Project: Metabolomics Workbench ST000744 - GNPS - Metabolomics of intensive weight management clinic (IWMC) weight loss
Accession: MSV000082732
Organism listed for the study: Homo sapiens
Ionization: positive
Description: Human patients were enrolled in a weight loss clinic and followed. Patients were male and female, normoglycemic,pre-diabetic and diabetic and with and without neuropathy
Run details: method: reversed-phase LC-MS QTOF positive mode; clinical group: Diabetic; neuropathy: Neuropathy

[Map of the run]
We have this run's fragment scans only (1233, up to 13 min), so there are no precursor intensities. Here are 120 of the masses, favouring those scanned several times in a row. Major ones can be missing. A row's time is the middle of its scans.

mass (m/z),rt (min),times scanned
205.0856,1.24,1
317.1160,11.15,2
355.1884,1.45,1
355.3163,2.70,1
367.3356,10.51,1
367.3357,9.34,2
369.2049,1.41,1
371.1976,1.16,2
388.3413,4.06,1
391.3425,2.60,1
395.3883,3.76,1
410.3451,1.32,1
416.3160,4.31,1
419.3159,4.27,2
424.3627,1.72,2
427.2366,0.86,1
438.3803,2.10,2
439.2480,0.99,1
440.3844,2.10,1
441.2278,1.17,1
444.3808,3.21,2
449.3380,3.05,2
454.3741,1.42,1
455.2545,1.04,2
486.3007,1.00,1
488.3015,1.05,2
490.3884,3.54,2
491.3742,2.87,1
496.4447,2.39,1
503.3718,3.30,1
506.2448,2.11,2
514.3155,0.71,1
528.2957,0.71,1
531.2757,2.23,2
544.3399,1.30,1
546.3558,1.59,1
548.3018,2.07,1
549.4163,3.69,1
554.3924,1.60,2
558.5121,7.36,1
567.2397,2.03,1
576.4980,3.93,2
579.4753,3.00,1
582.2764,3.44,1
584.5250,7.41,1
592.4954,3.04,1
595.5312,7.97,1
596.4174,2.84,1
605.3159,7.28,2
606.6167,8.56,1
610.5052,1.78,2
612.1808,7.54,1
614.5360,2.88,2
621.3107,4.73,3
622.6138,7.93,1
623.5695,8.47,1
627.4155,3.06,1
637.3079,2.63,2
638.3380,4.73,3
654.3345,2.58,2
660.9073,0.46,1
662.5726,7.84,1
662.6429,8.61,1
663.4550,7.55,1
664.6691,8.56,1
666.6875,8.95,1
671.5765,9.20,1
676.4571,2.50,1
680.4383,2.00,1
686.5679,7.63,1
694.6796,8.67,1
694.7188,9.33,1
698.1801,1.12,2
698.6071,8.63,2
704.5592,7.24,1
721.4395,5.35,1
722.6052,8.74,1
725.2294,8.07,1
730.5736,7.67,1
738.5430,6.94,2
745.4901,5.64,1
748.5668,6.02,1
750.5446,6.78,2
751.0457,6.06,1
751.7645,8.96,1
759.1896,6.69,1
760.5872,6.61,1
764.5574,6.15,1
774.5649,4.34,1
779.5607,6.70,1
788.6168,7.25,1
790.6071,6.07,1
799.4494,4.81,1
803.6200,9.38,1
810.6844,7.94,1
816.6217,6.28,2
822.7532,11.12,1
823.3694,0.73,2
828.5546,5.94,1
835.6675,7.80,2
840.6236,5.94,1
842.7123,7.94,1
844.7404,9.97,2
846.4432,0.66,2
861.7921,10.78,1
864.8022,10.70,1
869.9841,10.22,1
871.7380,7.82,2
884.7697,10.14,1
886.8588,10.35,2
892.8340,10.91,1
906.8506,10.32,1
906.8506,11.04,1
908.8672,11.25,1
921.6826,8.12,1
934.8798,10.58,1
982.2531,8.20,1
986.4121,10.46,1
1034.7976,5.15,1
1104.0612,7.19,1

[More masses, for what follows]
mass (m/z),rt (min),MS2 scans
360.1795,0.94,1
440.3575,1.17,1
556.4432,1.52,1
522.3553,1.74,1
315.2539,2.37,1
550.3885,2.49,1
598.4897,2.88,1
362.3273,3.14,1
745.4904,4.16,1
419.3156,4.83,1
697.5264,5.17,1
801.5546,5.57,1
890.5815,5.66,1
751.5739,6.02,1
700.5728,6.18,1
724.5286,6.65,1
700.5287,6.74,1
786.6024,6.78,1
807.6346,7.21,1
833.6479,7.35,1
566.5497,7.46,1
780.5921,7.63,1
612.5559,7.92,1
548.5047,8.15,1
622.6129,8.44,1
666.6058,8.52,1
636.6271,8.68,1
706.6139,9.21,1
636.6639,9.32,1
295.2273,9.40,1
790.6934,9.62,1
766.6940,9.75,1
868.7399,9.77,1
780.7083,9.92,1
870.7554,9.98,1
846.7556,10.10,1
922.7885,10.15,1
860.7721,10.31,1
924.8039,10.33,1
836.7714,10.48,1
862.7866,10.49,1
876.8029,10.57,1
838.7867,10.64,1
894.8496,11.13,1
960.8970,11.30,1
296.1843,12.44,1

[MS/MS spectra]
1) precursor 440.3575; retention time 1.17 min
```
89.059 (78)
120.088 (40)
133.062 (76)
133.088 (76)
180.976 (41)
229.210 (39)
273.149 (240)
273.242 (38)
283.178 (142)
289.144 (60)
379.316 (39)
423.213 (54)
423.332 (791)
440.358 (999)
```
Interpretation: Tentatively CCCCCCCCCCOCCOCCOCCOCCOCCOCCO or a related isomer (C22H46O7, [M+NH4]+). (p = 0.52). Likely class: Organooxygen compounds. A better scan would help confirm this.
Assigned peaks: 89.059 C4H9O2+ | 423.332 C22H47O7+ (loss of NH3) | 440.358 C22H50NO7+ precursor

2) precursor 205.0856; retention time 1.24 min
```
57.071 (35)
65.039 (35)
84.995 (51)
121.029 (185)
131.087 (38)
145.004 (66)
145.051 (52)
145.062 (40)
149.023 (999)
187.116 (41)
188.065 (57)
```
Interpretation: Likely Monobutyl phthalate, CCCCOC(=O)c1ccccc1C(=O)O (C12H14O4, [M+H-H2O]+). (p = 0.73). Likely class: Benzene and substituted derivatives. A better scan would help confirm this.
Assigned peaks: 121.029 C7H5O2+ (piece *c1ccccc1C(=O)O) | 149.023 C8H5O3+ (piece *C(=O)c1ccccc1C(=O)O)
Candidates for C12H14O4 [M+H-H2O]+, with the chance of each: Monobutyl phthalate, CCCCOC(=O)c1ccccc1C(=O)O, p=0.73 | other, p=0.27

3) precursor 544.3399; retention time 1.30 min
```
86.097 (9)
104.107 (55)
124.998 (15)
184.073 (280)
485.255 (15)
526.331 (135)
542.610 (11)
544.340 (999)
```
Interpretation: Level 3: LPC 20:4 | C28H50NO7P | [M+H]+.
Assigned peaks: 104.107 C5H14NO+ | 184.073 C5H15NO4P+ | 526.331 C28H49NO6P+ (loss of H2O) | 544.340 C28H51NO7P+ precursor

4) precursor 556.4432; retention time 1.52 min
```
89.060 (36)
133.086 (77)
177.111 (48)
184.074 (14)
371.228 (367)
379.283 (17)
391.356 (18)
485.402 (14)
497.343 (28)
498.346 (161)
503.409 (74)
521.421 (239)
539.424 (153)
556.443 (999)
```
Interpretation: Tentatively Octaethylene glycol monododecyl ether, CCCCCCCCCCCCOCCOCCOCCOCCOCCOCCOCCOCCO or a related isomer (C28H58O9, [M+NH4]+).

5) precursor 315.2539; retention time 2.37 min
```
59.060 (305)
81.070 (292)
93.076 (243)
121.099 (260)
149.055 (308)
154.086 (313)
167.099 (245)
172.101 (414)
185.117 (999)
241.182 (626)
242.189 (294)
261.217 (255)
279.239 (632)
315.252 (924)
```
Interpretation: [M+H]+ of C18H34O4; best candidate, uncertain: Dibutyl sebacate, CCCCOC(=O)CCCCCCCCC(=O)OCCCC. Some main peaks are unassigned, so the spectrum may be mixed.

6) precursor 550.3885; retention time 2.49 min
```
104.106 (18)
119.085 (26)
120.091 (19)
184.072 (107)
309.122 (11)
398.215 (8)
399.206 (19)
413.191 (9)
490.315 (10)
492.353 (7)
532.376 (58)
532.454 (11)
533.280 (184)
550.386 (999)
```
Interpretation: Level 3: LPC 20:1 | C28H56NO7P | [M+H]+. Double-bond position and branching are not determined.
Assigned peaks: 104.106 C5H14NO+ | 119.085 C9H11+ | 184.072 C5H15NO4P+ | 532.376 C28H55NO6P+ (loss of H2O) | 550.386 C28H57NO7P+ precursor

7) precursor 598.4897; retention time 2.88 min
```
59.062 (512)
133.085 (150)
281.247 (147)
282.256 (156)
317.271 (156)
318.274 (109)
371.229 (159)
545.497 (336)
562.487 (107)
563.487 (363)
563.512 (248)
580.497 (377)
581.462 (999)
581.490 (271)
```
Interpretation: Tentatively CCCCCCCCCCCCCCCOCCOCCOCCOCCOCCOCCOCCOCCO or a related isomer (C31H64O9, [M+NH4]+).

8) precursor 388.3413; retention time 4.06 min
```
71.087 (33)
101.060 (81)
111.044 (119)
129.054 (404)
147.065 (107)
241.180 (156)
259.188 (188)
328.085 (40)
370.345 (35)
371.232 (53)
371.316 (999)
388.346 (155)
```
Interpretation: Likely Di(2-ethylhexyl) adipate, CCCCC(CC)COC(=O)CCCCC(=O)OCC(CC)CCCC (C22H42O4, [M+NH4]+). (p = 0.84). Likely class: Fatty Acyls.
Assigned peaks: 101.060 C5H9O2+ | 111.044 C6H7O2+ | 129.054 C6H9O3+ | 147.065 C6H11O4+ | 371.316 C22H43O4+ (loss of NH3) | 388.346 C22H46NO4+ precursor
Candidates for C22H42O4 [M+NH4]+, with the chance of each: Di(2-ethylhexyl) adipate, CCCCC(CC)COC(=O)CCCCC(=O)OCC(CC)CCCC, p=0.84 | Dioctyl adipate, CCCCCCCCOC(=O)CCCCC(=O)OCCCCCCCC, p=0.07 | other, p=0.09

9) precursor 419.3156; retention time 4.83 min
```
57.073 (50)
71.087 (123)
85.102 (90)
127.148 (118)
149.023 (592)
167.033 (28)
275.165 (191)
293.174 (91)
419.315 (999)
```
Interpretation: Likely Diisononyl phthalate, CC(C)CCCCCCOC(=O)c1ccccc1C(=O)OCCCCCCC(C)C or a close isomer (C26H42O4, [M+H]+). (p = 0.76). Likely class: Benzene and substituted derivatives.
Assigned peaks: 85.102 C6H13+ | 127.148 C9H19+ | 149.023 C8H5O3+ | 275.165 C17H23O3+ (loss of C9H20O) | 293.174 C17H25O4+ (loss of C9H18) | 419.315 C26H43O4+ precursor

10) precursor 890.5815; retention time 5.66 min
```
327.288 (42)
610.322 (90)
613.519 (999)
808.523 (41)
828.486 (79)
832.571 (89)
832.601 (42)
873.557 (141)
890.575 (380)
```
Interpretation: PI 37:4, C46H81O13P, [M+NH4]+; phosphatidylinositol by its class-specific fragments.
Assigned peaks: 327.288 C20H39O3+ | 613.519 C40H69O4+ | 832.571 C44H83NO11P+ (loss of C2H2O2) | 890.575 C46H85NO13P+ precursor

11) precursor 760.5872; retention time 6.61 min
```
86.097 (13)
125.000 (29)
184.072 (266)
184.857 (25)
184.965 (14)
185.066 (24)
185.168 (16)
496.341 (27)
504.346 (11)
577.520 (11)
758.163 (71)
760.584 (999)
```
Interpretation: PC 34:1, C42H82NO8P, [M+H]+; phosphatidylcholine by its class-specific fragments.
Assigned peaks: 125.000 C2H6O4P+ | 184.072 C5H15NO4P+ | 496.341 C24H51NO7P+ | 504.346 C26H51NO6P+ | 577.520 C37H69O4+ (loss of C5H14NO4P) | 760.584 C42H83NO8P+ precursor

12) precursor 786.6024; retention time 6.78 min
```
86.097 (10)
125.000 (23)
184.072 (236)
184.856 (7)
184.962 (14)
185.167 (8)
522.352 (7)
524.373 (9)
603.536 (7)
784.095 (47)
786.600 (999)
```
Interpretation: [M+H]+ of PC 36:2, C44H84NO8P (rule-based lipid annotation).
Assigned peaks: 86.097 C5H12N+ | 125.000 C2H6O4P+ | 184.072 C5H15NO4P+ | 786.600 C44H85NO8P+ precursor

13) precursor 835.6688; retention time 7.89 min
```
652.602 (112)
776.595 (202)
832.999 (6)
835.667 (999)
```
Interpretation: Lipid SM 42:2;O2 (C47H93N2O6P, [M+Na]+); chains and positions are not fixed. (p = 0.99).
Assigned peaks: 776.595 C44H84NNaO6P+ (loss of C3H9N) | 835.667 C47H93N2NaO6P+ precursor

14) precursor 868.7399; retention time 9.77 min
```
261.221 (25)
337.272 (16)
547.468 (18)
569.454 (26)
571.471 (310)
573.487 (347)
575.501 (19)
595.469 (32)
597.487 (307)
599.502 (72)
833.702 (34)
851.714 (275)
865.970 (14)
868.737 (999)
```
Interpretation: triacylglycerol; TG 52:6; C55H94O6; [M+NH4]+.
Assigned peaks: 261.221 C18H29O+ | 337.272 C21H37O3+ | 547.468 C35H63O4+ | 569.454 C37H61O4+ | 571.471 C37H63O4+ | 573.487 C37H65O4+ | 575.501 C37H67O4+ | 595.469 C39H63O4+ | 597.487 C39H65O4+ | 599.502 C39H67O4+ | 833.702 C55H93O5+ (loss of H2O + NH3) | 851.714 C55H95O6+ (loss of NH3) | 868.737 C55H98NO6+ precursor

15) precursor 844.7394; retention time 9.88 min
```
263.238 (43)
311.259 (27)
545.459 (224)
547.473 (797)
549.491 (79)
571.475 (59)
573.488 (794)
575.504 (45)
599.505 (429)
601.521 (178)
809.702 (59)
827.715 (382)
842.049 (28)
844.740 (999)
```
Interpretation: Lipid: TG 50:4 (C53H94O6, [M+NH4]+).
Assigned peaks: 263.238 C18H31O+ | 545.459 C35H61O4+ | 547.473 C35H63O4+ | 573.488 C37H65O4+ | 575.504 C37H67O4+ | 599.505 C39H67O4+ | 601.521 C39H69O4+ | 809.702 C53H93O5+ (loss of H2O + NH3) | 827.715 C53H95O6+ (loss of NH3) | 844.740 C53H98NO6+ precursor

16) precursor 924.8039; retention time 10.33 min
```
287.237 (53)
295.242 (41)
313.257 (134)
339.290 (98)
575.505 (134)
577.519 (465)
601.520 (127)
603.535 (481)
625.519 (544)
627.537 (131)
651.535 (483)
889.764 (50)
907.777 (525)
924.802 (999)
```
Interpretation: Lipid: TG 56:6 (C59H102O6, [M+NH4]+).
Assigned peaks: 287.237 C20H31O+ | 295.242 C22H31+ | 339.290 C21H39O3+ | 575.505 C37H67O4+ | 577.519 C37H69O4+ | 601.520 C39H69O4+ | 603.535 C39H71O4+ | 625.519 C41H69O4+ | 627.537 C41H71O4+ | 651.535 C43H71O4+ | 889.764 C59H101O5+ (loss of H2O + NH3) | 907.777 C59H103O6+ (loss of NH3) | 924.802 C59H106NO6+ precursor

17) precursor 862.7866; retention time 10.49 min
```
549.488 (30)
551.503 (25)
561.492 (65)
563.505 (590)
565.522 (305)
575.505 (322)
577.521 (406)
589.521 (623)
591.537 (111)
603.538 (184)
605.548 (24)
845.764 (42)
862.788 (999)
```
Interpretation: [M+NH4]+ of TG 51:2, C54H100O6 (rule-based lipid annotation).
Assigned peaks: 549.488 C35H65O4+ | 551.503 C35H67O4+ | 563.505 C36H67O4+ | 575.505 C37H67O4+ | 577.521 C37H69O4+ | 589.521 C38H69O4+ | 591.537 C38H71O4+ | 862.788 C54H104NO6+ precursor

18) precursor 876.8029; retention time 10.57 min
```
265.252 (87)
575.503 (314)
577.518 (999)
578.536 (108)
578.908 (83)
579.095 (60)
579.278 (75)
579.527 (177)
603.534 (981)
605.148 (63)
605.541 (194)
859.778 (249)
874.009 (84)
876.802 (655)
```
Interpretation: Level 3: TG 52:2 | C55H102O6 | [M+NH4]+.
Assigned peaks: 265.252 C18H33O+ | 575.503 C37H67O4+ | 577.518 C37H69O4+ | 603.534 C39H71O4+ | 859.778 C55H103O6+ (loss of NH3) | 876.802 C55H106NO6+ precursor

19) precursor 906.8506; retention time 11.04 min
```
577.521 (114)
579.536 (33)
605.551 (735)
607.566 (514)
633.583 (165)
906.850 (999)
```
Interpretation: Lipid: TG 54:1 (C57H108O6, [M+NH4]+).
Assigned peaks: 577.521 C37H69O4+ | 579.536 C37H71O4+ | 605.551 C39H73O4+ | 607.566 C39H75O4+ | 633.583 C41H77O4+ | 906.850 C57H112NO6+ precursor

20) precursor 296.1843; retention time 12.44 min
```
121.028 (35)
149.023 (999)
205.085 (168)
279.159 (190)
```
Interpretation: Likely Dibutyl phthalate, CCCCOC(=O)c1ccccc1C(=O)OCCCC or a close isomer (C16H22O4, [M+NH4]+). (p = 0.90). Likely class: Benzene and substituted derivatives.
Assigned peaks: 149.023 C8H5O3+ | 279.159 C16H23O4+ (loss of NH3)
Candidates for C16H22O4 [M+NH4]+, with the chance of each: Dibutyl phthalate, CCCCOC(=O)c1ccccc1C(=O)OCCCC, p=0.45 | Diisobutyl phthalate, CC(C)COC(=O)c1ccccc1C(=O)OCC(C)C, p=0.03 | other, p=0.52

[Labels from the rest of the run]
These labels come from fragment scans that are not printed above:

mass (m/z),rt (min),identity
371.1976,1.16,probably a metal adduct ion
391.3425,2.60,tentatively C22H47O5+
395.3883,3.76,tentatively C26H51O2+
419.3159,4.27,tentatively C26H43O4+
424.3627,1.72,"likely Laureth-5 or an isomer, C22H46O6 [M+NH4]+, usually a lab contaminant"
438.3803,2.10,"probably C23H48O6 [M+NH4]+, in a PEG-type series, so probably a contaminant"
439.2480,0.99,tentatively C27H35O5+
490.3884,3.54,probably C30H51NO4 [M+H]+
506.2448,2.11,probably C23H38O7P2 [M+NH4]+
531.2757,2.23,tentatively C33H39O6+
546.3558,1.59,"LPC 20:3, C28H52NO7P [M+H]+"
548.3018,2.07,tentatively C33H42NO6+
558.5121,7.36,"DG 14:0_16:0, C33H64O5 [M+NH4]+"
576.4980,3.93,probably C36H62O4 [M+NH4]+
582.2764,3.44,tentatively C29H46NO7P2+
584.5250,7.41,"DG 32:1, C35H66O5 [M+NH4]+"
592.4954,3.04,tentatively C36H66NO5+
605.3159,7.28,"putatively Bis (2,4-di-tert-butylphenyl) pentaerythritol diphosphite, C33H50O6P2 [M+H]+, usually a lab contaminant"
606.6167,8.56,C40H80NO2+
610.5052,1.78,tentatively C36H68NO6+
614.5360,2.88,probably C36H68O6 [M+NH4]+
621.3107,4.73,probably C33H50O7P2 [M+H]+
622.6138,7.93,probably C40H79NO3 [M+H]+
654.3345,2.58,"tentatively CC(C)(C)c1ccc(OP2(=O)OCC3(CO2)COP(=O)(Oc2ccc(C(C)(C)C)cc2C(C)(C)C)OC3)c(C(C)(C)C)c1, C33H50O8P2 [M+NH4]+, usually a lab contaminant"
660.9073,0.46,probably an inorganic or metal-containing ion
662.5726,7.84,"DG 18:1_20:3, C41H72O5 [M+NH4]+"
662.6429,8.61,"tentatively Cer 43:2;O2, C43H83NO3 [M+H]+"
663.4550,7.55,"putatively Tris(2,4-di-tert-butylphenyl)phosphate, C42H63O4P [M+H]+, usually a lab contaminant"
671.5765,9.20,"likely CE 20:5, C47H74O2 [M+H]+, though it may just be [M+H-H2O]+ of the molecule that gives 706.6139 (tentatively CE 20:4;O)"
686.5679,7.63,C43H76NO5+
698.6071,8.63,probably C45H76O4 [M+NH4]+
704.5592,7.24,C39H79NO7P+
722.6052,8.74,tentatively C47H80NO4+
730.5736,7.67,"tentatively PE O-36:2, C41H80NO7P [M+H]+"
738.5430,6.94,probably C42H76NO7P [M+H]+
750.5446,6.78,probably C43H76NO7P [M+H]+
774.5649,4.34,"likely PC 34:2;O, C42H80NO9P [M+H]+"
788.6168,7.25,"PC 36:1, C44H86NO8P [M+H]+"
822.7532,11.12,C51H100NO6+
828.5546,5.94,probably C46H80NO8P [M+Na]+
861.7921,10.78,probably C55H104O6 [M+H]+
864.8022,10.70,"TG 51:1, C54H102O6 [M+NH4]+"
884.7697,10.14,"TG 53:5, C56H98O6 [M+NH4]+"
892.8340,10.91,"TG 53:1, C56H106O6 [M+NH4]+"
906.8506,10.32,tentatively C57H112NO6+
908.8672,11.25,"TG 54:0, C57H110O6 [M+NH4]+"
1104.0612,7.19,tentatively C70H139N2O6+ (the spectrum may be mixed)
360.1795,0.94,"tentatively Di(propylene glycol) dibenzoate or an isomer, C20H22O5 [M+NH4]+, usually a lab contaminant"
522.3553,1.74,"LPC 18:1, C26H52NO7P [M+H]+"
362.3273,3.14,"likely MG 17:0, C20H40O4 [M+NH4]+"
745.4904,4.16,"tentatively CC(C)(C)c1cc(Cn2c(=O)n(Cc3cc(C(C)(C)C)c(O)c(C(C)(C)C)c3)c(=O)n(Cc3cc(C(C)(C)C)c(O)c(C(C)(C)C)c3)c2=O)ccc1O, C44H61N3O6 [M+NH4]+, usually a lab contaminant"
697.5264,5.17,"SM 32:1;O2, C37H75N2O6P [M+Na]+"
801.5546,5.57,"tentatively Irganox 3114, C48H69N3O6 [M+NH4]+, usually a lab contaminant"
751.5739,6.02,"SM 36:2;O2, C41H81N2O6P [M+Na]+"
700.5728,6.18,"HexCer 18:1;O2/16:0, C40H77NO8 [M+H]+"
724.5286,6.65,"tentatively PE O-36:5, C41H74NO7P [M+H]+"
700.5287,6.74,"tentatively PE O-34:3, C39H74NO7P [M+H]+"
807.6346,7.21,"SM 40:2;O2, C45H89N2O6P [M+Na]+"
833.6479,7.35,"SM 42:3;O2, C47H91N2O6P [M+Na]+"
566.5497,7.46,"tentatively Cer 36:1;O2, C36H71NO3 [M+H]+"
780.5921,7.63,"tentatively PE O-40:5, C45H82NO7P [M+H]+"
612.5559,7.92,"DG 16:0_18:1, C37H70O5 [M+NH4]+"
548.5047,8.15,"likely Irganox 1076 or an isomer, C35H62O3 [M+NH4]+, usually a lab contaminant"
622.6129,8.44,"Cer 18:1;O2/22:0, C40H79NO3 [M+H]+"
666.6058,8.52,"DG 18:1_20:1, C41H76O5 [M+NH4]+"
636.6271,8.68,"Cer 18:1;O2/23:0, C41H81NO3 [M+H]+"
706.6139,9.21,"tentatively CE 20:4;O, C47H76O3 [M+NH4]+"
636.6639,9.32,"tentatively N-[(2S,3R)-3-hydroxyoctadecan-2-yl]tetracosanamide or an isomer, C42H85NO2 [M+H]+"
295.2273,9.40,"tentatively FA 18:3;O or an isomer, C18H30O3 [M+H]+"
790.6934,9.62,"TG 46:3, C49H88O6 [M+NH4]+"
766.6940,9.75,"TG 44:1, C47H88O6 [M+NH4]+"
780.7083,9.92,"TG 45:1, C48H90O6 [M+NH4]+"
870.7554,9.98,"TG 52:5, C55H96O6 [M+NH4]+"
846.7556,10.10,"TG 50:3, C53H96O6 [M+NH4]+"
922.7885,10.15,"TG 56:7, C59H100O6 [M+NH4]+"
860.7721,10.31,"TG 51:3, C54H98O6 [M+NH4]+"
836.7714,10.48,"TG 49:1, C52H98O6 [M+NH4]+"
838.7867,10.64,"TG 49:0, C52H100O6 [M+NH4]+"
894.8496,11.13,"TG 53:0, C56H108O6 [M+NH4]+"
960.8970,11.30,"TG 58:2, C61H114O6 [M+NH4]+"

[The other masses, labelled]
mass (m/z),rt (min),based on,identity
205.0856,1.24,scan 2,"likely Monobutyl phthalate, C12H14O4 [M+H-H2O]+, usually a lab contaminant"
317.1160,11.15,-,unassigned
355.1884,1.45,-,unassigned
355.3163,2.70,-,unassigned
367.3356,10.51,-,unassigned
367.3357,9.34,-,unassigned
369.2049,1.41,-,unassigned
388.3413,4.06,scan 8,"likely Di(2-ethylhexyl) adipate, C22H42O4 [M+NH4]+, usually a lab contaminant"
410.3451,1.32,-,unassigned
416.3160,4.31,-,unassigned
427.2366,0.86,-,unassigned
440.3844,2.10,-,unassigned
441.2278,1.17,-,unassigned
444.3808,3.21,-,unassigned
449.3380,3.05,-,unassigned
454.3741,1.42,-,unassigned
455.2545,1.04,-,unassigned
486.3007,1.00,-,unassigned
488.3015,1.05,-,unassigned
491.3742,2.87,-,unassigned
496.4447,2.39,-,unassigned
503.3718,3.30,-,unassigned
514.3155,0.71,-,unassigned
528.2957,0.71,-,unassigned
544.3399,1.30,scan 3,"LPC 20:4, C28H50NO7P [M+H]+"
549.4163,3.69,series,"probably a PEG-type polymer or detergent, in a series with steps of C2H4O"
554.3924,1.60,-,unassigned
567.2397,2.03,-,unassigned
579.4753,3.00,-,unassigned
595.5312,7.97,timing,probably [M+H]+ of the molecule that gives 612.5559 (DG 16:0_18:1)
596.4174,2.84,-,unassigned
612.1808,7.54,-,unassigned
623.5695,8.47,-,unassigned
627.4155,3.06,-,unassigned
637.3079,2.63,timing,"probably [M+H]+ of the molecule that gives 654.3345 (C33H50O8P2), usually a lab contaminant"
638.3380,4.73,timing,probably [M+NH4]+ of the molecule that gives 621.3107 (C33H50O7P2)
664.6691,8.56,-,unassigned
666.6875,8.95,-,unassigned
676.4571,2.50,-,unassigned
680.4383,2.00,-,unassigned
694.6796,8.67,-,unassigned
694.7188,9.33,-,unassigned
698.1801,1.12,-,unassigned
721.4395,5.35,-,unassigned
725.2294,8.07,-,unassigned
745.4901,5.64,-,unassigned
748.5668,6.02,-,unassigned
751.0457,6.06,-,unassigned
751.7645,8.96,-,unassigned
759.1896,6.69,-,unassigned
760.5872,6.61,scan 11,"PC 34:1, C42H82NO8P [M+H]+"
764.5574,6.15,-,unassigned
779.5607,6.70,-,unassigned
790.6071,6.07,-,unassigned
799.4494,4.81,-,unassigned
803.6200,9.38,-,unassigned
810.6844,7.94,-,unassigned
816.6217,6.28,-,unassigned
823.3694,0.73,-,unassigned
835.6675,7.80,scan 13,"SM 42:2;O2, C47H93N2O6P [M+Na]+"
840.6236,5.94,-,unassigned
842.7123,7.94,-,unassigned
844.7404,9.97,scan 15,"TG 50:4, C53H94O6 [M+NH4]+"
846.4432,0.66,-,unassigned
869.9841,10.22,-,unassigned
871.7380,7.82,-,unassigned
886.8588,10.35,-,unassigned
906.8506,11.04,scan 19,"TG 54:1, C57H108O6 [M+NH4]+"
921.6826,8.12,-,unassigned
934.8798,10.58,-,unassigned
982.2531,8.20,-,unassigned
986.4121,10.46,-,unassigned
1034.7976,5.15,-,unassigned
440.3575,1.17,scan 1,"tentatively CCCCCCCCCCOCCOCCOCCOCCOCCOCCO or an isomer, C22H46O7 [M+NH4]+, usually a lab contaminant"
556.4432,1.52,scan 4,"tentatively Octaethylene glycol monododecyl ether or an isomer, C28H58O9 [M+NH4]+, usually a lab contaminant"
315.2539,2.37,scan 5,"tentatively Dibutyl sebacate, C18H34O4 [M+H]+ (the spectrum may be mixed), usually a lab contaminant"
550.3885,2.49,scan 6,"LPC 20:1, C28H56NO7P [M+H]+"
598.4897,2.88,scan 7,"tentatively CCCCCCCCCCCCCCCOCCOCCOCCOCCOCCOCCOCCOCCO or an isomer, C31H64O9 [M+NH4]+, usually a lab contaminant"
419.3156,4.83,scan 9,"likely Diisononyl phthalate or an isomer, C26H42O4 [M+H]+, usually a lab contaminant"
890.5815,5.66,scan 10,"PI 37:4, C46H81O13P [M+NH4]+"
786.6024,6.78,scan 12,"PC 36:2, C44H84NO8P [M+H]+"
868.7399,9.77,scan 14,"TG 52:6, C55H94O6 [M+NH4]+"
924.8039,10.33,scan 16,"TG 56:6, C59H102O6 [M+NH4]+"
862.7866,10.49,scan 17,"TG 51:2, C54H100O6 [M+NH4]+"
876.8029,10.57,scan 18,"TG 52:2, C55H102O6 [M+NH4]+"
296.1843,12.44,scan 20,"likely Dibutyl phthalate or an isomer, C16H22O4 [M+NH4]+, usually a lab contaminant"

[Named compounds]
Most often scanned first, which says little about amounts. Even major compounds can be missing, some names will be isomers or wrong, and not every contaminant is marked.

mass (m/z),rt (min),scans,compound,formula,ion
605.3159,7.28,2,"putatively Bis (2,4-di-tert-butylphenyl) pentaerythritol diphosphite, usually a lab contaminant",C33H50O6P2,[M+H]+
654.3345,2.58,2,"tentatively CC(C)(C)c1ccc(OP2(=O)OCC3(CO2)COP(=O)(Oc2ccc(C(C)(C)C)cc2C(C)(C)C)OC3)c(C(C)(C)C)c1, usually a lab contaminant",C33H50O8P2,[M+NH4]+
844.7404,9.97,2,TG 50:4,C53H94O6,[M+NH4]+
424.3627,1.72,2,"likely Laureth-5 or an isomer, usually a lab contaminant",C22H46O6,[M+NH4]+
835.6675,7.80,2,SM 42:2;O2,C47H93N2O6P,[M+Na]+
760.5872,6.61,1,PC 34:1,C42H82NO8P,[M+H]+
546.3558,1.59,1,LPC 20:3,C28H52NO7P,[M+H]+
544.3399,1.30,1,LPC 20:4,C28H50NO7P,[M+H]+
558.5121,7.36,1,DG 14:0_16:0,C33H64O5,[M+NH4]+
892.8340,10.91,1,TG 53:1,C56H106O6,[M+NH4]+
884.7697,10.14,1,TG 53:5,C56H98O6,[M+NH4]+
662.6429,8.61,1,tentatively Cer 43:2;O2,C43H83NO3,[M+H]+
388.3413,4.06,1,"likely Di(2-ethylhexyl) adipate, usually a lab contaminant",C22H42O4,[M+NH4]+
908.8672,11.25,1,TG 54:0,C57H110O6,[M+NH4]+
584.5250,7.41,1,DG 32:1,C35H66O5,[M+NH4]+
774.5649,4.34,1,likely PC 34:2;O,C42H80NO9P,[M+H]+
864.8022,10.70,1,TG 51:1,C54H102O6,[M+NH4]+
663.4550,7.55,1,"putatively Tris(2,4-di-tert-butylphenyl)phosphate, usually a lab contaminant",C42H63O4P,[M+H]+
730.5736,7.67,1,tentatively PE O-36:2,C41H80NO7P,[M+H]+
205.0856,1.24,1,"likely Monobutyl phthalate, usually a lab contaminant",C12H14O4,[M+H-H2O]+
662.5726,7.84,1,DG 18:1_20:3,C41H72O5,[M+NH4]+
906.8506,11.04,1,TG 54:1,C57H108O6,[M+NH4]+
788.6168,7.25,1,PC 36:1,C44H86NO8P,[M+H]+
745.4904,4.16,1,"tentatively CC(C)(C)c1cc(Cn2c(=O)n(Cc3cc(C(C)(C)C)c(O)c(C(C)(C)C)c3)c(=O)n(Cc3cc(C(C)(C)C)c(O)c(C(C)(C)C)c3)c2=O)ccc1O, usually a lab contaminant",C44H61N3O6,[M+NH4]+
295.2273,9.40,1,tentatively FA 18:3;O or an isomer,C18H30O3,[M+H]+
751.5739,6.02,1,SM 36:2;O2,C41H81N2O6P,[M+Na]+
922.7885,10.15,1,TG 56:7,C59H100O6,[M+NH4]+
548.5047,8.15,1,"likely Irganox 1076 or an isomer, usually a lab contaminant",C35H62O3,[M+NH4]+
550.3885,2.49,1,LPC 20:1,C28H56NO7P,[M+H]+
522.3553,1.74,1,LPC 18:1,C26H52NO7P,[M+H]+
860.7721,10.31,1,TG 51:3,C54H98O6,[M+NH4]+
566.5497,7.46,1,tentatively Cer 36:1;O2,C36H71NO3,[M+H]+
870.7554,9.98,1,TG 52:5,C55H96O6,[M+NH4]+
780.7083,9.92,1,TG 45:1,C48H90O6,[M+NH4]+
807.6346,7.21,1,SM 40:2;O2,C45H89N2O6P,[M+Na]+
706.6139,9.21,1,tentatively CE 20:4;O,C47H76O3,[M+NH4]+
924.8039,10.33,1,TG 56:6,C59H102O6,[M+NH4]+
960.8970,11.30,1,TG 58:2,C61H114O6,[M+NH4]+
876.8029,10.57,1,TG 52:2,C55H102O6,[M+NH4]+
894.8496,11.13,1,TG 53:0,C56H108O6,[M+NH4]+
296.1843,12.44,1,"likely Dibutyl phthalate or an isomer, usually a lab contaminant",C16H22O4,[M+NH4]+
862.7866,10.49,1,TG 51:2,C54H100O6,[M+NH4]+
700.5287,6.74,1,tentatively PE O-34:3,C39H74NO7P,[M+H]+
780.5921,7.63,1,tentatively PE O-40:5,C45H82NO7P,[M+H]+
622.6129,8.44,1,Cer 18:1;O2/22:0,C40H79NO3,[M+H]+
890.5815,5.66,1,PI 37:4,C46H81O13P,[M+NH4]+
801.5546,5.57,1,"tentatively Irganox 3114, usually a lab contaminant",C48H69N3O6,[M+NH4]+
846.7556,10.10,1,TG 50:3,C53H96O6,[M+NH4]+
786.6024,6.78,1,PC 36:2,C44H84NO8P,[M+H]+
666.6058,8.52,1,DG 18:1_20:1,C41H76O5,[M+NH4]+
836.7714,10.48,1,TG 49:1,C52H98O6,[M+NH4]+
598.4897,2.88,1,"tentatively CCCCCCCCCCCCCCCOCCOCCOCCOCCOCCOCCOCCOCCO or an isomer, usually a lab contaminant",C31H64O9,[M+NH4]+
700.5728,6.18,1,HexCer 18:1;O2/16:0,C40H77NO8,[M+H]+
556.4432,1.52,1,"tentatively Octaethylene glycol monododecyl ether or an isomer, usually a lab contaminant",C28H58O9,[M+NH4]+
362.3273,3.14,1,likely MG 17:0,C20H40O4,[M+NH4]+
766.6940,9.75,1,TG 44:1,C47H88O6,[M+NH4]+
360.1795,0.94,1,"tentatively Di(propylene glycol) dibenzoate or an isomer, usually a lab contaminant",C20H22O5,[M+NH4]+
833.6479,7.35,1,SM 42:3;O2,C47H91N2O6P,[M+Na]+
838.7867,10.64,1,TG 49:0,C52H100O6,[M+NH4]+
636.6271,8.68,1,Cer 18:1;O2/23:0,C41H81NO3,[M+H]+
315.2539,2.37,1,"tentatively Dibutyl sebacate (the spectrum may be mixed), usually a lab contaminant",C18H34O4,[M+H]+
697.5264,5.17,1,SM 32:1;O2,C37H75N2O6P,[M+Na]+
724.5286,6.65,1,tentatively PE O-36:5,C41H74NO7P,[M+H]+
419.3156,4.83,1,"likely Diisononyl phthalate or an isomer, usually a lab contaminant",C26H42O4,[M+H]+
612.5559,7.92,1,DG 16:0_18:1,C37H70O5,[M+NH4]+
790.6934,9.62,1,TG 46:3,C49H88O6,[M+NH4]+
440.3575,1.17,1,"tentatively CCCCCCCCCCOCCOCCOCCOCCOCCOCCO or an isomer, usually a lab contaminant",C22H46O7,[M+NH4]+
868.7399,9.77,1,TG 52:6,C55H94O6,[M+NH4]+
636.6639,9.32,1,"tentatively N-[(2S,3R)-3-hydroxyoctadecan-2-yl]tetracosanamide or an isomer",C42H85NO2,[M+H]+